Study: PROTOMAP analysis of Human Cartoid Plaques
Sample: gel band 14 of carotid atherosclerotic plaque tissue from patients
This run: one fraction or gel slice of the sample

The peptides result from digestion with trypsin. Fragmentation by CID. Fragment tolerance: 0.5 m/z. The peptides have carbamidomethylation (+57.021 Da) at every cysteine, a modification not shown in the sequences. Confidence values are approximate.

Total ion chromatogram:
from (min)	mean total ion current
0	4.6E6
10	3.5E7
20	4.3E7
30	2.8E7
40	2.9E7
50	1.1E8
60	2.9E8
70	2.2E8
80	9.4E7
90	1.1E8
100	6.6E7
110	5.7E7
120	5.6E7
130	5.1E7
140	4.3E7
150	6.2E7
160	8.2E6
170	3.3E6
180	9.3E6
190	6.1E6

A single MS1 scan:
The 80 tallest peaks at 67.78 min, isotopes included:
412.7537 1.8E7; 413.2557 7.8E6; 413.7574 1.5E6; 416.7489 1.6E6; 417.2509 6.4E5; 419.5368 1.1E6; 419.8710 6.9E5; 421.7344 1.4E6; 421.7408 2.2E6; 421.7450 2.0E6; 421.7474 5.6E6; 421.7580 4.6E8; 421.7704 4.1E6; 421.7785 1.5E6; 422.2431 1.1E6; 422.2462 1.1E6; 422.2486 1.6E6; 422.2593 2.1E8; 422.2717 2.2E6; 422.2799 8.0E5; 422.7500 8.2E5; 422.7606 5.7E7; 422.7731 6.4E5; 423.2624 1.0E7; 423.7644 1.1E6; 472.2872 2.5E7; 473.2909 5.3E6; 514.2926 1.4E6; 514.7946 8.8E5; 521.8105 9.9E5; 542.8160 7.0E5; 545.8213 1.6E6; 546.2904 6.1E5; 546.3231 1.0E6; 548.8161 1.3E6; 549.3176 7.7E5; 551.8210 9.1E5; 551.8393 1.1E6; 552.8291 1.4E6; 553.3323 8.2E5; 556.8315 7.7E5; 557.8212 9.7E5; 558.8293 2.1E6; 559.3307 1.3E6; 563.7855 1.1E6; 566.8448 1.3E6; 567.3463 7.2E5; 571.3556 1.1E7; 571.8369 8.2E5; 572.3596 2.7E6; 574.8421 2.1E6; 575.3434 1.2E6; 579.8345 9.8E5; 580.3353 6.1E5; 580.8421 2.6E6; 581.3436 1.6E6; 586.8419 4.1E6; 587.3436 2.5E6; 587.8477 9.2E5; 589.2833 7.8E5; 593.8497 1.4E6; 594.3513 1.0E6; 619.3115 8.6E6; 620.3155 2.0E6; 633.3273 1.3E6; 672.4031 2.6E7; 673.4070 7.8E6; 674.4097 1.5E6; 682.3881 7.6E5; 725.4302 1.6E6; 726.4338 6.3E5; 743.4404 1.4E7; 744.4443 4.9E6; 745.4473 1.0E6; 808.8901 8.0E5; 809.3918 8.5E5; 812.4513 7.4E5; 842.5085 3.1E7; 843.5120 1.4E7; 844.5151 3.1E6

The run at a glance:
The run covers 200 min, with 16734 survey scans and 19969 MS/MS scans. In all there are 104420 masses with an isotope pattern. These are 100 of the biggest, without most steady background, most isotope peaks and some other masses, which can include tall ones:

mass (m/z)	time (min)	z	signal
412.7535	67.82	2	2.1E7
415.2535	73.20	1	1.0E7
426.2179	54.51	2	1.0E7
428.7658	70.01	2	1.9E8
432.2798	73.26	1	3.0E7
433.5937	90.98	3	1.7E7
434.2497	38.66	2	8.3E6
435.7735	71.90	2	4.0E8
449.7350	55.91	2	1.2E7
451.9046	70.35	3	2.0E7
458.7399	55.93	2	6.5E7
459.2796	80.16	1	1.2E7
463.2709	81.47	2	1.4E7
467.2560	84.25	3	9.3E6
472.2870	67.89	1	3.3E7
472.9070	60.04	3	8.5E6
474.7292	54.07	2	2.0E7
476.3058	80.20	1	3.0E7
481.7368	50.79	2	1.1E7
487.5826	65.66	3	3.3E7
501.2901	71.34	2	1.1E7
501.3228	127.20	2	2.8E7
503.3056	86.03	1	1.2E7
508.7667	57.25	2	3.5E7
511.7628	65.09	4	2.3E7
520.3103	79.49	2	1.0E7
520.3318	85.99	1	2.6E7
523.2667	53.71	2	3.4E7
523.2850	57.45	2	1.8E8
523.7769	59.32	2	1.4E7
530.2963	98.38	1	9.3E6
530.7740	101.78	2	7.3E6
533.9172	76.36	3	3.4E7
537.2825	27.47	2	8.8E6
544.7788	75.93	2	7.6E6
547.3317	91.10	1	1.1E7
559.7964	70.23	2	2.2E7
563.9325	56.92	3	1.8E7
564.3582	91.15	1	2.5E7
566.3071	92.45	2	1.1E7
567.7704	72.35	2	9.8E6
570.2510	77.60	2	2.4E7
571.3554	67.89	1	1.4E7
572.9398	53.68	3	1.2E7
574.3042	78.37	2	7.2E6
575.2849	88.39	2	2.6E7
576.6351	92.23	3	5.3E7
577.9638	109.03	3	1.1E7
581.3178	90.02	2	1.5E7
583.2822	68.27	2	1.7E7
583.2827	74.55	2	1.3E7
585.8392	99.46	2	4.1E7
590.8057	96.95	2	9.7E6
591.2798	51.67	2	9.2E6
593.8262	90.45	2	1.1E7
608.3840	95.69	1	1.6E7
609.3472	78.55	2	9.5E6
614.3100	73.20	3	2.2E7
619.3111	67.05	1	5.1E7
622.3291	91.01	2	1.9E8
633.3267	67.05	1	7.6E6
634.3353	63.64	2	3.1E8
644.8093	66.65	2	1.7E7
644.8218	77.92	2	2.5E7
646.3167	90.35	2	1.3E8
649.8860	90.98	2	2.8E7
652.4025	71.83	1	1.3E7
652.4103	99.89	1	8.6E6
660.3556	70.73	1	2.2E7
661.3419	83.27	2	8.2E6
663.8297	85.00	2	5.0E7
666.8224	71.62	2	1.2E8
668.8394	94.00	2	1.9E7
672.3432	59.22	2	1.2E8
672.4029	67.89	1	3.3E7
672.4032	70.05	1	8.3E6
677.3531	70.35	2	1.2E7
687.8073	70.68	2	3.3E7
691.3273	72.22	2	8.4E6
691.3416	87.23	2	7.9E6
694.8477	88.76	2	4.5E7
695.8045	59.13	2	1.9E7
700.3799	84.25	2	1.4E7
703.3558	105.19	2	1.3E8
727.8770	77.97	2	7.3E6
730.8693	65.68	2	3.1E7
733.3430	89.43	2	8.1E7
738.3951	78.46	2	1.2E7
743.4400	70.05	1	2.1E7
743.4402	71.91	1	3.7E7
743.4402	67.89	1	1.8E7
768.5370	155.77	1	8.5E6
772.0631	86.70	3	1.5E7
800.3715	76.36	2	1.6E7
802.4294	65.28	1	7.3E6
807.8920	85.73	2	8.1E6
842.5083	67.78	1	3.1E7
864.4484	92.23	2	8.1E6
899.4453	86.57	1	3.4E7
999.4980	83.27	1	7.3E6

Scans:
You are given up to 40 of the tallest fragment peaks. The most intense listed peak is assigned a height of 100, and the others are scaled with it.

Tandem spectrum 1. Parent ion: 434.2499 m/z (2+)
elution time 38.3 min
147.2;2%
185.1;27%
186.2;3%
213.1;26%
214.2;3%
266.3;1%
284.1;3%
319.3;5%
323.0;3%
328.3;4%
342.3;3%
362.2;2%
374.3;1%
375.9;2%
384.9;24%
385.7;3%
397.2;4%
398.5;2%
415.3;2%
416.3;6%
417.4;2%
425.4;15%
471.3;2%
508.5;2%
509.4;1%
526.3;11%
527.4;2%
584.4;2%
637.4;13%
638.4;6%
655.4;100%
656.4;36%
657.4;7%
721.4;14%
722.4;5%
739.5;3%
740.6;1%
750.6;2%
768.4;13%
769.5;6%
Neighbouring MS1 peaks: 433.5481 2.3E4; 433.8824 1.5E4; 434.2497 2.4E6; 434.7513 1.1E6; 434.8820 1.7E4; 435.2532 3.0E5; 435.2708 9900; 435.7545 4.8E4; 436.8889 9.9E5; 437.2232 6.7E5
Annotated peaks:
- 147.2: y1
- 284.1: y2
- 397.2: y3
- 526.3: y4
- 655.4: y5
- 328.3: y5++
- 768.4: y6
- 384.9: y6++
- 213.1: b2
- 342.3: b3
- 471.3: b4
- 584.4: b5
- 721.4: b6
- 637.4: y5-H2O
- 185.1: a2
- 425.4: parent-H2O++
- 527.4: y4 13C
- 656.4: y5 13C
- 722.4: b6 13C
- 769.5: y6 13C
First choice: VLEELHK
Confidence: 0.99

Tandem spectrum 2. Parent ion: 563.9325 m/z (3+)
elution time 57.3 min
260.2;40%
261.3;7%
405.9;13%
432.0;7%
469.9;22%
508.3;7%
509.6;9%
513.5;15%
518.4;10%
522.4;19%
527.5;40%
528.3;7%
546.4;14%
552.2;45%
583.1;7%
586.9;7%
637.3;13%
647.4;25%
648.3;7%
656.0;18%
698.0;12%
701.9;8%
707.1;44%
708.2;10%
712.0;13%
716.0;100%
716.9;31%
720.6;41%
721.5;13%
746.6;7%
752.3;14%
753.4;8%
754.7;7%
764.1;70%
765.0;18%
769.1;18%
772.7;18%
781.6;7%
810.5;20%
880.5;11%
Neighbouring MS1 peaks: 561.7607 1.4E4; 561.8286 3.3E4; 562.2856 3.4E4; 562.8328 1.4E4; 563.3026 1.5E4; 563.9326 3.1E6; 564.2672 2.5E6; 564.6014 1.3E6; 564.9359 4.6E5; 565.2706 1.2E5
Annotated peaks:
- 260.2: y2
- 647.4: y5
- 810.5: y6
- 405.9: y6++
- 469.9: y7++
- 527.5: y8++
- 656.0: y10++
- 720.6: y11++
- 764.1: y12++
- 508.3: b4
- 637.3: b5
- 752.3: b6
- 880.5: b7
- 522.4: b8++
- 586.9: b9++
- 716.0: b11++
- 772.7: b12++
- 513.5: b8-H2O++
- 707.1: b11-H2O++
- 518.4: y4 or y8-H2O++
- 648.3: y5 13C
- 753.4: b6 13C
First choice: YSEKEDKYEEEIK
Confidence: 0.99

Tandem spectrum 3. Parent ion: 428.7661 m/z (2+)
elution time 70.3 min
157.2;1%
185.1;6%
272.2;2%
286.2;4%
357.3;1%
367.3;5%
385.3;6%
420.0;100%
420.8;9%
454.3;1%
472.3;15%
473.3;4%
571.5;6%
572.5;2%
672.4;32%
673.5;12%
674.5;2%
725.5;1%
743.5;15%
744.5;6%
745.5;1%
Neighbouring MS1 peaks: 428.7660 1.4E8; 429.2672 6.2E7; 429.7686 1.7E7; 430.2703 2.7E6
Annotated peaks:
- 272.2: y2
- 157.2: y1-H2O
- 286.2: a3
- 472.3: y4 or b5
- 420.0: parent-H2O++
First choice: VTIASLPR
Confidence: 0.75
Lower-ranked matches: other (prob. 0.25)

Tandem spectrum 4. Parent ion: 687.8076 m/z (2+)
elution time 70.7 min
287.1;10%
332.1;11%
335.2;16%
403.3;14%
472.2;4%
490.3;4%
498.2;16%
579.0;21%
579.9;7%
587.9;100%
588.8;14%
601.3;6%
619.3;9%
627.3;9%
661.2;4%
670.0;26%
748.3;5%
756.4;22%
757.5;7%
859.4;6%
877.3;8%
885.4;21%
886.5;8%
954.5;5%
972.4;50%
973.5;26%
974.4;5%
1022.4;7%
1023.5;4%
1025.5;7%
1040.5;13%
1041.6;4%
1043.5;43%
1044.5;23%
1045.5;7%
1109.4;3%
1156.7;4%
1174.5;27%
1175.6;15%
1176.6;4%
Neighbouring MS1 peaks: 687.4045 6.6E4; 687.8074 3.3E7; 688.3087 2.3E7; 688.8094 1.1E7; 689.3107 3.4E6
Annotated peaks:
- 335.2: y3
- 498.2: y4
- 627.3: y5
- 756.4: y6
- 885.4: y7
- 972.4: y8
- 1043.5: y9
- 1174.5: y10
- 587.9: y10++
- 332.1: b3
- 403.3: b4
- 490.3: b5
- 619.3: b6
- 748.3: b7
- 877.3: b8
- 1040.5: b9
- 954.5: y8-H2O
- 1025.5: y9-H2O
- 1156.7: y10-H2O
- 579.0: y10-H2O++
- 472.2: b5-H2O
- 601.3: b6-H2O
- 859.4: b8-H2O
- 1022.4: b9-H2O
- 1109.4: b10-H2O
- 757.5: y6 13C
- 886.5: y7 13C
- 973.5: y8 13C
- 1041.6: b9 13C
- 1044.5: y9 13C
- 1175.6: y10 13C
First choice: SLMASEEEYSTK
Confidence: 0.99

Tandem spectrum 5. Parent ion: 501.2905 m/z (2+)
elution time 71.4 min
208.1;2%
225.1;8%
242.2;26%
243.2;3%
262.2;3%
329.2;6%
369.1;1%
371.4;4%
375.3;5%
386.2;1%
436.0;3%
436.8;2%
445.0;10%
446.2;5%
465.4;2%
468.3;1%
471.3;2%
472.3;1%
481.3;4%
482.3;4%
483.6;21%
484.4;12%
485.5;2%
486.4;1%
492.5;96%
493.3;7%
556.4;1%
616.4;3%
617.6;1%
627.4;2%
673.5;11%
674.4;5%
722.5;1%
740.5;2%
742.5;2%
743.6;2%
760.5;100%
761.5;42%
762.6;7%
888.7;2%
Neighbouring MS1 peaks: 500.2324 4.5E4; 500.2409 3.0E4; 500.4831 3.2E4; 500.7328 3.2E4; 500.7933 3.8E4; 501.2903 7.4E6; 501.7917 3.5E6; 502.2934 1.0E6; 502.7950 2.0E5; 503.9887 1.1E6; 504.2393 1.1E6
Annotated peaks:
- 262.2: y2
- 375.3: y3
- 446.2: y4
- 616.4: y6
- 673.5: y7
- 760.5: y8
- 445.0: y9++
- 242.2: b2
- 329.2: b3
- 386.2: b4
- 556.4: b6
- 627.4: b7
- 742.5: y8-H2O
- 225.1: b2-NH3
- 481.3: b5-H2O
- 492.5: parent-H2O++
- 617.6: y6 13C
- 674.4: y7 13C
- 761.5: y8 13C
First choice: IQSGLGALSR
Confidence: 0.99

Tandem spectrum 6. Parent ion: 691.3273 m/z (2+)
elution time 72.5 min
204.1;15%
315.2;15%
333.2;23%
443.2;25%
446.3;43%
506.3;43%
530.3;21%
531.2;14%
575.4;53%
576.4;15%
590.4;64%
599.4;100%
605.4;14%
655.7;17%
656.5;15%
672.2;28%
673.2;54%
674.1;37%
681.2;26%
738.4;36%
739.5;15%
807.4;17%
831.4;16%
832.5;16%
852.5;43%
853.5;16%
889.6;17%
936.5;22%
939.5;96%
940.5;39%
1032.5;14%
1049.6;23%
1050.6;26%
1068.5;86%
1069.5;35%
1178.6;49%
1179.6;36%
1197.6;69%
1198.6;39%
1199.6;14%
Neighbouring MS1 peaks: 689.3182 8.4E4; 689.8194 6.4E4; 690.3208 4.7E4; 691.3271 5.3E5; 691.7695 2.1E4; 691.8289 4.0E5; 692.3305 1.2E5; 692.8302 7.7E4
Annotated peaks:
- 204.1: y2
- 333.2: y3
- 446.3: y4
- 575.4: y5
- 738.4: y6
- 852.5: y7
- 939.5: y8
- 1068.5: y9
- 1197.6: y10
- 599.4: y10++
- 443.2: b4
- 530.3: b5
- 807.4: b7
- 936.5: b8
- 1049.6: b9
- 1178.6: b10
- 315.2: y3-H2O
- 1050.6: y9-H2O
- 1032.5: b9-NH3
- 576.4: y5 13C
- 739.5: y6 13C
- 853.5: y7 13C
- 940.5: y8 13C
- 1069.5: y9 13C
- 1179.6: b10 13C
- 1198.6: y10 13C
First choice: ALEESNYELEGK
Confidence: 0.99

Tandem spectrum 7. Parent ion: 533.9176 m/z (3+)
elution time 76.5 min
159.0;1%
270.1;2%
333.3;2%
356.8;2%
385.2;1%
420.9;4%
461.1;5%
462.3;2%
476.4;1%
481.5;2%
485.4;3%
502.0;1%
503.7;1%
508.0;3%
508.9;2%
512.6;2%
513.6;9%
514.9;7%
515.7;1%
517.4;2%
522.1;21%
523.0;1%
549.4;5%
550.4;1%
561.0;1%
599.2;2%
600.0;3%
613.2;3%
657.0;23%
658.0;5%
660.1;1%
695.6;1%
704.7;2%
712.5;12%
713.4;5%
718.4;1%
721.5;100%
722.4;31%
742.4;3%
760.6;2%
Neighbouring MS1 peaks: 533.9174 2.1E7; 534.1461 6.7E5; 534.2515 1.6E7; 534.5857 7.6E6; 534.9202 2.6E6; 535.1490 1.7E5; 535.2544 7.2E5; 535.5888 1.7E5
Annotated peaks:
- 549.4: y5
- 712.5: y6
- 420.9: y7++
- 485.4: y8++
- 657.0: y11++
- 721.5: y12++
- 270.1: b3-H2O
- 742.4: b7-H2O
- 517.4: b9-H2O++
- 550.4: y5 13C
- 713.4: y6 13C
First choice: GTEDEVEKYSESVK
Confidence: 0.99

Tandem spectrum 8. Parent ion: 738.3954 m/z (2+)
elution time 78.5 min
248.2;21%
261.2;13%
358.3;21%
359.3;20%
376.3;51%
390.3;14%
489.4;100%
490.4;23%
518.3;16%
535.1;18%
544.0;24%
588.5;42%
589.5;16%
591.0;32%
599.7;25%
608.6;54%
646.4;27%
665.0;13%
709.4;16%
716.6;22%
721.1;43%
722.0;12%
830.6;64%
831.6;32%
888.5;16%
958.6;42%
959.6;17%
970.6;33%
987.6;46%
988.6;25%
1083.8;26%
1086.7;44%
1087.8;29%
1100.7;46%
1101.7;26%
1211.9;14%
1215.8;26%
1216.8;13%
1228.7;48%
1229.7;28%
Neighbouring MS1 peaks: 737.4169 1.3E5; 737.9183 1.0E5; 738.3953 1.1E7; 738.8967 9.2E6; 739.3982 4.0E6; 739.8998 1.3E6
Annotated peaks:
- 248.2: y2
- 376.3: y3
- 489.4: y4
- 588.5: y5
- 716.6: y6
- 830.6: y7
- 958.6: y8
- 1086.7: y9
- 544.0: y9++
- 1215.8: y10
- 608.6: y10++
- 665.0: y11++
- 261.2: b2
- 390.3: b3
- 518.3: b4
- 646.4: b5
- 888.5: b7
- 987.6: b8
- 1100.7: b9
- 1228.7: b10
- 358.3: y3-H2O
- 535.1: y9-H2O++
- 970.6: b8-NH3
- 490.4: y4 13C
- 589.5: y5 13C
- 831.6: y7 13C
- 959.6: y8 13C
- 988.6: b8 13C
- 1087.8: y9 13C
- 1101.7: b9 13C
- 1216.8: y10 13C
- 1229.7: b10 13C
First choice: FLEQQNQVLQTK
Confidence: 0.99

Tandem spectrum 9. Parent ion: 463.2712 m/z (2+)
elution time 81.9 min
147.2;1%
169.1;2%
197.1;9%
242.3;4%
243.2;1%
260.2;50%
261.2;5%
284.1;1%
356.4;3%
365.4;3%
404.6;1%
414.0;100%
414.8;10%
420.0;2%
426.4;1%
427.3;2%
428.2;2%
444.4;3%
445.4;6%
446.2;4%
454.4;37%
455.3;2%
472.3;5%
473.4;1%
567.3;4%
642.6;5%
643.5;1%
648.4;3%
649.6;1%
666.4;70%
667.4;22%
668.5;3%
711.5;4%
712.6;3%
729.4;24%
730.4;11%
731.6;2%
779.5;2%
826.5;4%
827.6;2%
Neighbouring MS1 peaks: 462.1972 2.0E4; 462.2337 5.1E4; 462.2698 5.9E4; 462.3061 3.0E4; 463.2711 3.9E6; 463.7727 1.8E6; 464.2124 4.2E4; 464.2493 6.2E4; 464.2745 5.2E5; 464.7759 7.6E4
Annotated peaks:
- 147.2: y1
- 260.2: y2
- 472.3: y4
- 642.6: y6
- 729.4: y7
- 365.4: y7++
- 826.5: y8
- 414.0: y8++
- 197.1: b2
- 666.4: b7
- 242.3: y2-H2O
- 567.3: y5-H2O
- 711.5: y7-H2O
- 356.4: y7-H2O++
- 648.4: b7-H2O
- 169.1: a2
- 473.4: y4 13C
- 643.5: y6 13C
- 649.6: b7-H2O 13C
- 667.4: b7 13C
- 730.4: y7 13C
- 827.6: y8 13C
First choice: VPSGLPDLK
Confidence: 0.99

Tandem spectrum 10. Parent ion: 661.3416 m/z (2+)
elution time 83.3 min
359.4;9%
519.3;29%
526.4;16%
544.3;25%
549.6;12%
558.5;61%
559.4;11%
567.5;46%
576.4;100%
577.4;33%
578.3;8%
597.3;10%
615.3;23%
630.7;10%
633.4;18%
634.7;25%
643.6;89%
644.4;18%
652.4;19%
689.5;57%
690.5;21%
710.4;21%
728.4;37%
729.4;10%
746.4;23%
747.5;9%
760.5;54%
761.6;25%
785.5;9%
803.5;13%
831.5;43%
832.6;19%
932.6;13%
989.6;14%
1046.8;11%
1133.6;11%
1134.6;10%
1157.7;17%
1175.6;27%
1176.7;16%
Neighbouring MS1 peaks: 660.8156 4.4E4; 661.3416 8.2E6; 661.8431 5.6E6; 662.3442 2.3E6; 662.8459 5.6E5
Annotated peaks:
- 359.4: y3
- 519.3: y4
- 576.4: y5
- 689.5: y6
- 760.5: y7
- 831.5: y8
- 932.6: y9
- 989.6: y10
- 1046.8: y11
- 1133.6: y12
- 567.5: y12++
- 633.4: b8
- 746.4: b9
- 803.5: b10
- 1175.6: b13
- 544.3: b7-H2O
- 615.3: b8-H2O
- 728.4: b9-H2O
- 785.5: b10-H2O
- 1157.7: b13-H2O
- 558.5: y12-H2O++ or y5-H2O
- 652.4: parent-H2O++
- 577.4: y5 13C
- 690.5: y6 13C
- 729.4: b9-H2O 13C
- 747.5: b9 13C
- 761.6: y7 13C
- 832.6: y8 13C
- 1134.6: y12 13C
- 1176.7: b13 13C
First choice: STSGGTAALGCLVK
Confidence: 0.99

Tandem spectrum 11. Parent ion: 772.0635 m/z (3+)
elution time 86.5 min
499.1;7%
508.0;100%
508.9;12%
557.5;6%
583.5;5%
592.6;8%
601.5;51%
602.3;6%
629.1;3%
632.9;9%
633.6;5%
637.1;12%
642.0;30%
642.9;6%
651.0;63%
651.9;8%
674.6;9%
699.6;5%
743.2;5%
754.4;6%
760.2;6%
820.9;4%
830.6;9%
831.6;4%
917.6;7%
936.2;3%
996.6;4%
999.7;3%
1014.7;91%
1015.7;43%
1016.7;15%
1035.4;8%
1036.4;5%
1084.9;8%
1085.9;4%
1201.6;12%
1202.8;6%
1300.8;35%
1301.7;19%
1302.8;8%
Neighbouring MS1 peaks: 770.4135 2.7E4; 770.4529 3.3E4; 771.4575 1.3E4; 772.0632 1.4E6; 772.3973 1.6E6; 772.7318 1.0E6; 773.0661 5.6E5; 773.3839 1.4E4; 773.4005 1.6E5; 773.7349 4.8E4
Annotated peaks:
- 674.6: y6
- 830.6: y8
- 917.6: y9
- 1014.7: y10
- 508.0: y10++
- 557.5: y11++
- 999.7: b10
- 1201.6: b12
- 601.5: b12++
- 1300.8: b13
- 651.0: b13++
- 743.2: b15++
- 820.9: b17++
- 936.2: b19++
- 1035.4: b21++
- 996.6: y10-H2O
- 632.9: y19-H2O+++
- 642.0: b13-H2O++
- 831.6: y8 13C
- 1015.7: y10 13C
- 1202.8: b12 13C
- 1301.7: b13 13C
First choice: VTTVASHTSDSDVPSGVTEVVVK
Confidence: 0.90

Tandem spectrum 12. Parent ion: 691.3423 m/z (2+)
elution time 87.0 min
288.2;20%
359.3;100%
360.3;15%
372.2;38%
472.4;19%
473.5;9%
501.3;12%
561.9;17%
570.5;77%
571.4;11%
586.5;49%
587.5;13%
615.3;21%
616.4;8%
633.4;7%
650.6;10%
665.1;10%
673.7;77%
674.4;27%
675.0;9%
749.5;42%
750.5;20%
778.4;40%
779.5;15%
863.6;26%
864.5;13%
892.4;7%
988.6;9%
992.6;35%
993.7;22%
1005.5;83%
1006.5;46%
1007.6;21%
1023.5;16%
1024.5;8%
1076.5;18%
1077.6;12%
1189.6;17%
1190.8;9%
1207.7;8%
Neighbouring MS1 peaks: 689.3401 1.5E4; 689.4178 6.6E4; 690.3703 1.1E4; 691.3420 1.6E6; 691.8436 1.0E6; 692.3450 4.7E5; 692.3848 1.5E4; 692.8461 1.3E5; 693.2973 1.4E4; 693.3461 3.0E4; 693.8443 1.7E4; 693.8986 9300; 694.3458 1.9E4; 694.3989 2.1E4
Annotated peaks:
- 288.2: y2
- 359.3: y3
- 472.4: y4
- 586.5: y5
- 749.5: y6
- 863.6: y7
- 992.6: y8
- 570.5: y9++
- 633.4: b5
- 1023.5: b8
- 1207.7: b10
- 372.2: b3-H2O
- 501.3: b4-H2O
- 615.3: b5-H2O
- 778.4: b6-H2O
- 892.4: b7-H2O
- 1005.5: b8-H2O
- 1076.5: b9-H2O
- 1189.6: b10-H2O
- 360.3: y3 13C
- 587.5: y5 13C
- 616.4: b5-H2O 13C
- 750.5: y6 13C
- 779.5: b6-H2O 13C
- 864.5: y7 13C
- 993.7: y8 13C
- 1006.5: b8-H2O 13C
- 1024.5: b8 13C
- 1077.6: b9-H2O 13C
- 1190.8: b10-H2O 13C
First choice: EIM[+15.9949]ENYNIALR
Confidence: 0.99

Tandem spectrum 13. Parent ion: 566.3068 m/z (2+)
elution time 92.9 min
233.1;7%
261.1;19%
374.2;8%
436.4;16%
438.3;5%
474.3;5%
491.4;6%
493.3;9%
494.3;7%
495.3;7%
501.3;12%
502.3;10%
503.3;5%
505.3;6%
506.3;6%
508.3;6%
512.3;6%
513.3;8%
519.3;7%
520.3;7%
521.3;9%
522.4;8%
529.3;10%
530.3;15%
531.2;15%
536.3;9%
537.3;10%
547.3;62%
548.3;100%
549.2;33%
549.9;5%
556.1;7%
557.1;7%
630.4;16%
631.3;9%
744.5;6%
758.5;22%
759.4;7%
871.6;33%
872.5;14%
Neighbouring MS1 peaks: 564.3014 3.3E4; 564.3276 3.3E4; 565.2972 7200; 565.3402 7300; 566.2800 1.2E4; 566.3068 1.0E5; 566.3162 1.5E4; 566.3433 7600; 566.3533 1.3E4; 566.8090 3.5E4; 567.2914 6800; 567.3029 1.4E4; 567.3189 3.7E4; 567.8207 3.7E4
Annotated peaks:
- 501.3: y4
- 630.4: y5
- 758.5: y6
- 871.6: y7
- 436.4: y7++
- 261.1: b2
- 374.2: b3
- 502.3: b4
- 631.3: b5
- 744.5: b6
- 233.1: a2
- 474.3: a4
- 759.4: y6 13C
- 872.5: y7 13C
First choice: MELQEIQLK
Confidence: 0.50
Lower-ranked matches: MEIQEIQLK (prob. 0.50)
I/L variants: identical fragment masses.

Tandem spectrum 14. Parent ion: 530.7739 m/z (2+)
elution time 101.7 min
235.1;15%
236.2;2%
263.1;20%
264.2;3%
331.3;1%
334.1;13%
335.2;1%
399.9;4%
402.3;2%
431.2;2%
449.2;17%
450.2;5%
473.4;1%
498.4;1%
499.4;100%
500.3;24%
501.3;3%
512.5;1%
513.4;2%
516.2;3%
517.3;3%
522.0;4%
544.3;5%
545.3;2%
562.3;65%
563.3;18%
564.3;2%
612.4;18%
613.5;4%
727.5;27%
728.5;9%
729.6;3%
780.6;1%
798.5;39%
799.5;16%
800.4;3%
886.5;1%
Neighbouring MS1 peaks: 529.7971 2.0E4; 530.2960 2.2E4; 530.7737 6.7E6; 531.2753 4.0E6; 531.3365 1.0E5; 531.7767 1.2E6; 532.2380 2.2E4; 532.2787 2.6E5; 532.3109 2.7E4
Annotated peaks:
- 402.3: y3
- 499.4: y4
- 612.4: y5
- 727.5: y6
- 798.5: y7
- 399.9: y7++
- 263.1: b2
- 334.1: b3
- 449.2: b4
- 562.3: b5
- 886.5: b8
- 431.2: b4-H2O
- 544.3: b5-H2O
- 235.1: a2
- 522.0: parent-H2O++
- 450.2: b4 13C
- 500.3: y4 13C
- 563.3: b5 13C
- 613.5: y5 13C
- 728.5: y6 13C
- 799.5: y7 13C
First choice: DFADIPNLR
Confidence: 0.99

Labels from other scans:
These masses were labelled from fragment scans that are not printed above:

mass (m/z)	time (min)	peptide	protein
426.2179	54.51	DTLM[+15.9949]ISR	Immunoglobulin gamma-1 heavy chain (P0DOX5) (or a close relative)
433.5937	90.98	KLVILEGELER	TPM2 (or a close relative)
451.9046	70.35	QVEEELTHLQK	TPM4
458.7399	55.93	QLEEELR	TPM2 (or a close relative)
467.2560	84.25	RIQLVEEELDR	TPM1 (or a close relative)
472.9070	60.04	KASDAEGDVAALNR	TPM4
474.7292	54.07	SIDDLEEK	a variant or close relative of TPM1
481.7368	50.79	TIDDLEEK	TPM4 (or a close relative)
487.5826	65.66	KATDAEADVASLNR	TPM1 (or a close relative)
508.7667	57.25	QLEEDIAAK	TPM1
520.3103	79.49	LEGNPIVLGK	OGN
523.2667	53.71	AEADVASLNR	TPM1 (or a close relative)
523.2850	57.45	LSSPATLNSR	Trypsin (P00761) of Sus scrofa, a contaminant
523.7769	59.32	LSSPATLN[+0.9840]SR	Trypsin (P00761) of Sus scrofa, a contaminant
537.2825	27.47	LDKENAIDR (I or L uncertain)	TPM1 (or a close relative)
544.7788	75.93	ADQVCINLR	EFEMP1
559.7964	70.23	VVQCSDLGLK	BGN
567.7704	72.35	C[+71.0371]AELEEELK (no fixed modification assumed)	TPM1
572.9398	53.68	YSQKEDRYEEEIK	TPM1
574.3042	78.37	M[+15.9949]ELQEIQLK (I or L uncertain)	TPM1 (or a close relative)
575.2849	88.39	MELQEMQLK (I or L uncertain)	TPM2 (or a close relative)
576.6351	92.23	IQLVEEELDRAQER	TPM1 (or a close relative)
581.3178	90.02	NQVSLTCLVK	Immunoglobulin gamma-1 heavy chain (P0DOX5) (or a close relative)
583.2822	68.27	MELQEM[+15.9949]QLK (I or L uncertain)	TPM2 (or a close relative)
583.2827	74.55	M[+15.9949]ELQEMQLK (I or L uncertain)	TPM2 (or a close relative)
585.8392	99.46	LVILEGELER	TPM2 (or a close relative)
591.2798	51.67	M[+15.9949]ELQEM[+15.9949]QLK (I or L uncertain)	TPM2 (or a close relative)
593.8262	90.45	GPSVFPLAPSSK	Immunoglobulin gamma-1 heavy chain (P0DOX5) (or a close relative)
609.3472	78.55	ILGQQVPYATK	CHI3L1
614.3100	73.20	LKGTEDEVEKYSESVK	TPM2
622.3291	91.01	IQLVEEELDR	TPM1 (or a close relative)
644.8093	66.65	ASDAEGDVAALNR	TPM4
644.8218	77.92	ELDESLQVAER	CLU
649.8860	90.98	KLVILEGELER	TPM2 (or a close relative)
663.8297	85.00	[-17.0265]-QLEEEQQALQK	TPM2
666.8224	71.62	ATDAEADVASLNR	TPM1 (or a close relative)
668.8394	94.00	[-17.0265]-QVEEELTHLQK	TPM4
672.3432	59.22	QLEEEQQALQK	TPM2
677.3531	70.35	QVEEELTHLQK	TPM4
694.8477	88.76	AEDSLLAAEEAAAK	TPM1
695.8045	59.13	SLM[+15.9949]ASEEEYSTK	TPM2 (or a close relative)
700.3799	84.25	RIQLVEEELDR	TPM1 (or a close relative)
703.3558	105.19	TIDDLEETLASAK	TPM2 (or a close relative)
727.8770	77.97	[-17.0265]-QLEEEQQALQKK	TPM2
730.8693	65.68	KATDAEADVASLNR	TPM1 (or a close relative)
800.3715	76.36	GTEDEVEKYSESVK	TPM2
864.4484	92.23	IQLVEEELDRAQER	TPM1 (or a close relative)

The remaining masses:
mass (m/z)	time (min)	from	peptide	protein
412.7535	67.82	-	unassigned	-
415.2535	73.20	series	likely a PEG-type polymer or detergent, one of a series with steps of C2H4O	-
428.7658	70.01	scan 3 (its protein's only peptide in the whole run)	VTIASLPR (uncertain)	IRAG2, if the peptide is right (rests on one peptide)
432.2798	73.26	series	likely a PEG-type polymer or detergent, one of a series with steps of C2H4O	-
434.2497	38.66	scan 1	VLEELHK	TPM1
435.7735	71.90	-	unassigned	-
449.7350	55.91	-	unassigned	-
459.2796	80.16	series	likely a PEG-type polymer or detergent, one of a series with steps of C2H4O	-
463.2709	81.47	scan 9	VPSGLPDLK	BGN
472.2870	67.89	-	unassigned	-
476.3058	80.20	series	likely a PEG-type polymer or detergent, one of a series with steps of C2H4O	-
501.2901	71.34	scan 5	IQSGLGALSR	CAVIN3
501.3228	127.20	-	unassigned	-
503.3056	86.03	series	likely a PEG-type polymer or detergent, one of a series with steps of C2H4O	-
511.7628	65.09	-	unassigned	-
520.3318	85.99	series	likely a PEG-type polymer or detergent, one of a series with steps of C2H4O	-
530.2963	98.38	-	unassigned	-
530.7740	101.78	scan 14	DFADIPNLR	OGN
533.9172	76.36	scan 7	GTEDEVEKYSESVK	TPM2
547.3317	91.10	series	likely a PEG-type polymer or detergent, one of a series with steps of C2H4O	-
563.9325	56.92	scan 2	YSEKEDKYEEEIK	TPM4 (or a close relative)
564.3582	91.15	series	likely a PEG-type polymer or detergent, one of a series with steps of C2H4O	-
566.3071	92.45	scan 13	MELQEIQLK (I or L uncertain)	TPM1 (or a close relative)
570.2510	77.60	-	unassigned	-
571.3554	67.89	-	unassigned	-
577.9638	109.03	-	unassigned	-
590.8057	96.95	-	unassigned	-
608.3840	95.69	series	likely a PEG-type polymer or detergent, one of a series with steps of C2H4O	-
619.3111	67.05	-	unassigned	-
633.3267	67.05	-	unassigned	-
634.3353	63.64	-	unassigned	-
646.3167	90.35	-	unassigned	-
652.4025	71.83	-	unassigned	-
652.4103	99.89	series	likely a PEG-type polymer or detergent, one of a series with steps of C2H4O	-
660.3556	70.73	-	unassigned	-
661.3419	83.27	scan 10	STSGGTAALGCLVK	Immunoglobulin gamma-1 heavy chain (P0DOX5) (or a close relative)
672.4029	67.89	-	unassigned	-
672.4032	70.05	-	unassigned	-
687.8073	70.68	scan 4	SLMASEEEYSTK	TPM2 (or a close relative)
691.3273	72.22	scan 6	ALEESNYELEGK	KRT10 (or a close relative), a contaminant
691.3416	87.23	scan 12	EIM[+15.9949]ENYNIALR	CFH (or a close relative)
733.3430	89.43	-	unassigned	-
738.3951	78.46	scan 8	FLEQQNQVLQTK	KRT1 (or a close relative), a contaminant
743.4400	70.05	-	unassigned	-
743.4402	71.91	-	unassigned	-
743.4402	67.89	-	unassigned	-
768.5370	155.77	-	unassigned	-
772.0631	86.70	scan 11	VTTVASHTSDSDVPSGVTEVVVK	CLU
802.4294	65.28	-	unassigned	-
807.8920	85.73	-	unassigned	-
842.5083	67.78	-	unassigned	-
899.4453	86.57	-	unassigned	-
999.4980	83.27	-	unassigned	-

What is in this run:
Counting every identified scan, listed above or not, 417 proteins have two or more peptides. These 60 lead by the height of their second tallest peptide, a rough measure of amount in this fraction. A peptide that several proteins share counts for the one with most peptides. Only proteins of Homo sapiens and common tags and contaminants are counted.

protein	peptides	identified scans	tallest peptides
Trypsin (P00761, Sus scrofa), a common contaminant	21	68	4.7E8 1.8E8 2.2E6
Tropomyosin alpha-1 chain (TPM1, P09493)	44	315	1.9E8 1.2E8 5.3E7
Isoform 2 of Tropomyosin beta chain (TPM2, P07951-2) (or a close relative)	10	80	1.3E8 6.5E7 3.3E7
Tropomyosin beta chain (TPM2, P07951)	23	257	1.2E8 4.1E7 3.4E7
Isoform 6 of Tropomyosin alpha-1 chain (TPM1, P09493-6)	6	53	4.5E7 3.5E7 8.3E6
Isoform 2 of Tropomyosin alpha-4 chain (TPM4, P67936-2)	18	71	2.0E7 1.8E7 1.7E7
Clusterin (CLU, P10909)	20	115	2.5E7 1.5E7 8.1E6
Immunoglobulin gamma-1 heavy chain (P0DOX5)	17	93	1.9E7 1.5E7 1.1E7
Biglycan (BGN, P21810)	15	44	2.2E7 1.4E7 5.4E6
Keratin, type II cytoskeletal 1 (KRT1, P04264), a common contaminant	39	165	1.2E7 9.4E6 6.6E6
Mimecan (OGN, P20774)	7	15	1.0E7 7.3E6 4.5E6
Keratin, type I cytoskeletal 10 (KRT10, P13645), a common contaminant	35	88	8.4E6 6.6E6 6.1E6
Caveolae-associated protein 3 (CAVIN3, Q969G5)	11	26	1.1E7 5.8E6 3.1E6
Chitinase-3-like protein 1 (CHI3L1, P36222)	11	23	9.5E6 5.6E6 4.7E6
Actin, cytoplasmic 2 (ACTG1, P63261) (or a close relative)	15	96	5.9E6 5.0E6 3.8E6
Complement factor H-related protein 1 (CFHR1, Q03591)	6	34	5.1E6 4.9E6 4.5E6
Fibrinogen beta chain (FGB, P02675)	20	98	5.9E6 4.7E6 2.9E6
Glyceraldehyde-3-phosphate dehydrogenase (GAPDH, P04406)	10	59	6.6E6 4.7E6 2.5E6
Vitronectin (VTN, P04004)	12	38	5.7E6 4.3E6 4.3E6
EGF-containing fibulin-like extracellular matrix protein 1 (EFEMP1, Q12805)	17	83	7.6E6 4.2E6 3.4E6
Histone H4 (H4C1, P62805)	7	26	6.4E6 4.0E6 3.8E6
Core histone macro-H2A.1 (MACROH2A1, O75367)	16	56	4.9E6 3.3E6 3.3E6
Keratin, type I cytoskeletal 9 (KRT9, P35527), a common contaminant	23	74	3.4E6 3.2E6 2.4E6
Actin, aortic smooth muscle (ACTA2, P62736) (or a close relative)	4	14	3.6E6 3.1E6 1.4E6
Alpha-1-antitrypsin (SERPINA1, P01009)	12	46	2.9E6 2.9E6 2.0E6
Histone H3.3 (H3-3A, P84243) (or a close relative)	4	11	6.4E6 2.9E6 1.5E6
Complement component C9 (C9, P02748)	13	30	2.8E6 2.7E6 1.6E6
Annexin A1 (ANXA1, P04083)	16	42	3.8E6 2.6E6 1.7E6
Calponin-3 (CNN3, Q15417)	10	38	5.6E6 2.6E6 2.4E6
Annexin A2 (ANXA2, P07355)	14	30	3.8E6 2.6E6 1.5E6
Transaldolase (TALDO1, P37837)	5	9	2.8E6 2.5E6 2.3E6
Heterogeneous nuclear ribonucleoproteins C1/C2 (HNRNPC, P07910)	11	41	2.5E6 2.4E6 1.9E6
Serum amyloid P-component (APCS, P02743)	6	12	2.7E6 2.3E6 2.3E6
Fructose-bisphosphate aldolase A (ALDOA, P04075)	15	46	6.2E6 2.2E6 1.8E6
Keratin, type II cytoskeletal 2 epidermal (KRT2, P35908), a common contaminant	17	45	3.2E6 2.2E6 2.2E6
Histone H2B type 1-D (H2BC5, P58876) (or a close relative)	5	10	7.5E6 2.1E6 1.6E6
Complement C3 (C3, P01024)	33	69	2.4E6 2.0E6 1.2E6
Serine protease HTRA1 (HTRA1, Q92743)	12	52	2.6E6 1.9E6 1.7E6
Hemoglobin subunit beta (HBB, P68871)	7	14	3.1E6 1.8E6 1.2E6
Albumin (ALB, P02768)	24	64	2.6E6 1.7E6 1.4E6
Histidine-rich glycoprotein (HRG, P04196)	7	16	2.3E6 1.6E6 1.1E6
Phospholipid transfer protein (PLTP, P55058)	7	11	3.2E6 1.6E6 2.6E5
Acid ceramidase (ASAH1, Q13510)	5	9	2.5E6 1.5E6 1.2E6
Histone H2A type 1-D (H2AC7, P20671) (or a close relative)	4	7	3.2E6 1.5E6 1.3E5
Fibronectin (FN1, P02751)	23	64	3.4E6 1.3E6 1.1E6
Plasminogen (PLG, P00747)	16	58	1.5E6 1.3E6 1.0E6
Apolipoprotein A-I (APOA1, P02647)	18	50	2.3E6 1.3E6 1.2E6
Lysozyme C (LYZ, P61626)	4	6	3.6E6 1.3E6 3.3E5
Apolipoprotein E (APOE, P02649)	13	34	1.3E6 1.2E6 6.9E5
Poly(rC)-binding protein 1 (PCBP1, Q15365)	6	20	1.3E6 1.2E6 4.1E5
Heterogeneous nuclear ribonucleoproteins A2/B1 (HNRNPA2B1, P22626)	9	16	1.3E6 1.2E6 9.0E5
Immunoglobulin kappa light chain (P0DOX7) (or a close relative)	4	12	2.3E6 1.2E6 1.1E6
Neuroblast differentiation-associated protein AHNAK (AHNAK, Q09666)	42	69	1.3E6 1.1E6 9.6E5
Periostin (POSTN, Q15063)	21	43	1.3E6 1.1E6 9.1E5
RNA-binding protein Raly (RALY, Q9UKM9)	10	23	1.1E6 1.1E6 1.1E6
C-type lectin domain family 11 member A (CLEC11A, Q9Y240)	4	6	1.7E6 1.1E6 1.0E6
Heterogeneous nuclear ribonucleoprotein A3 (HNRNPA3, P51991)	7	30	2.6E6 1.0E6 7.0E5
Heterogeneous nuclear ribonucleoprotein D0 (HNRNPD, Q14103)	5	10	1.1E6 1.0E6 2.0E5
Complement factor H (CFH, P08603)	13	46	7.9E6 9.3E5 8.3E5
Fibrinogen alpha chain (FGA, P02671)	15	33	9.4E5 9.2E5 7.9E5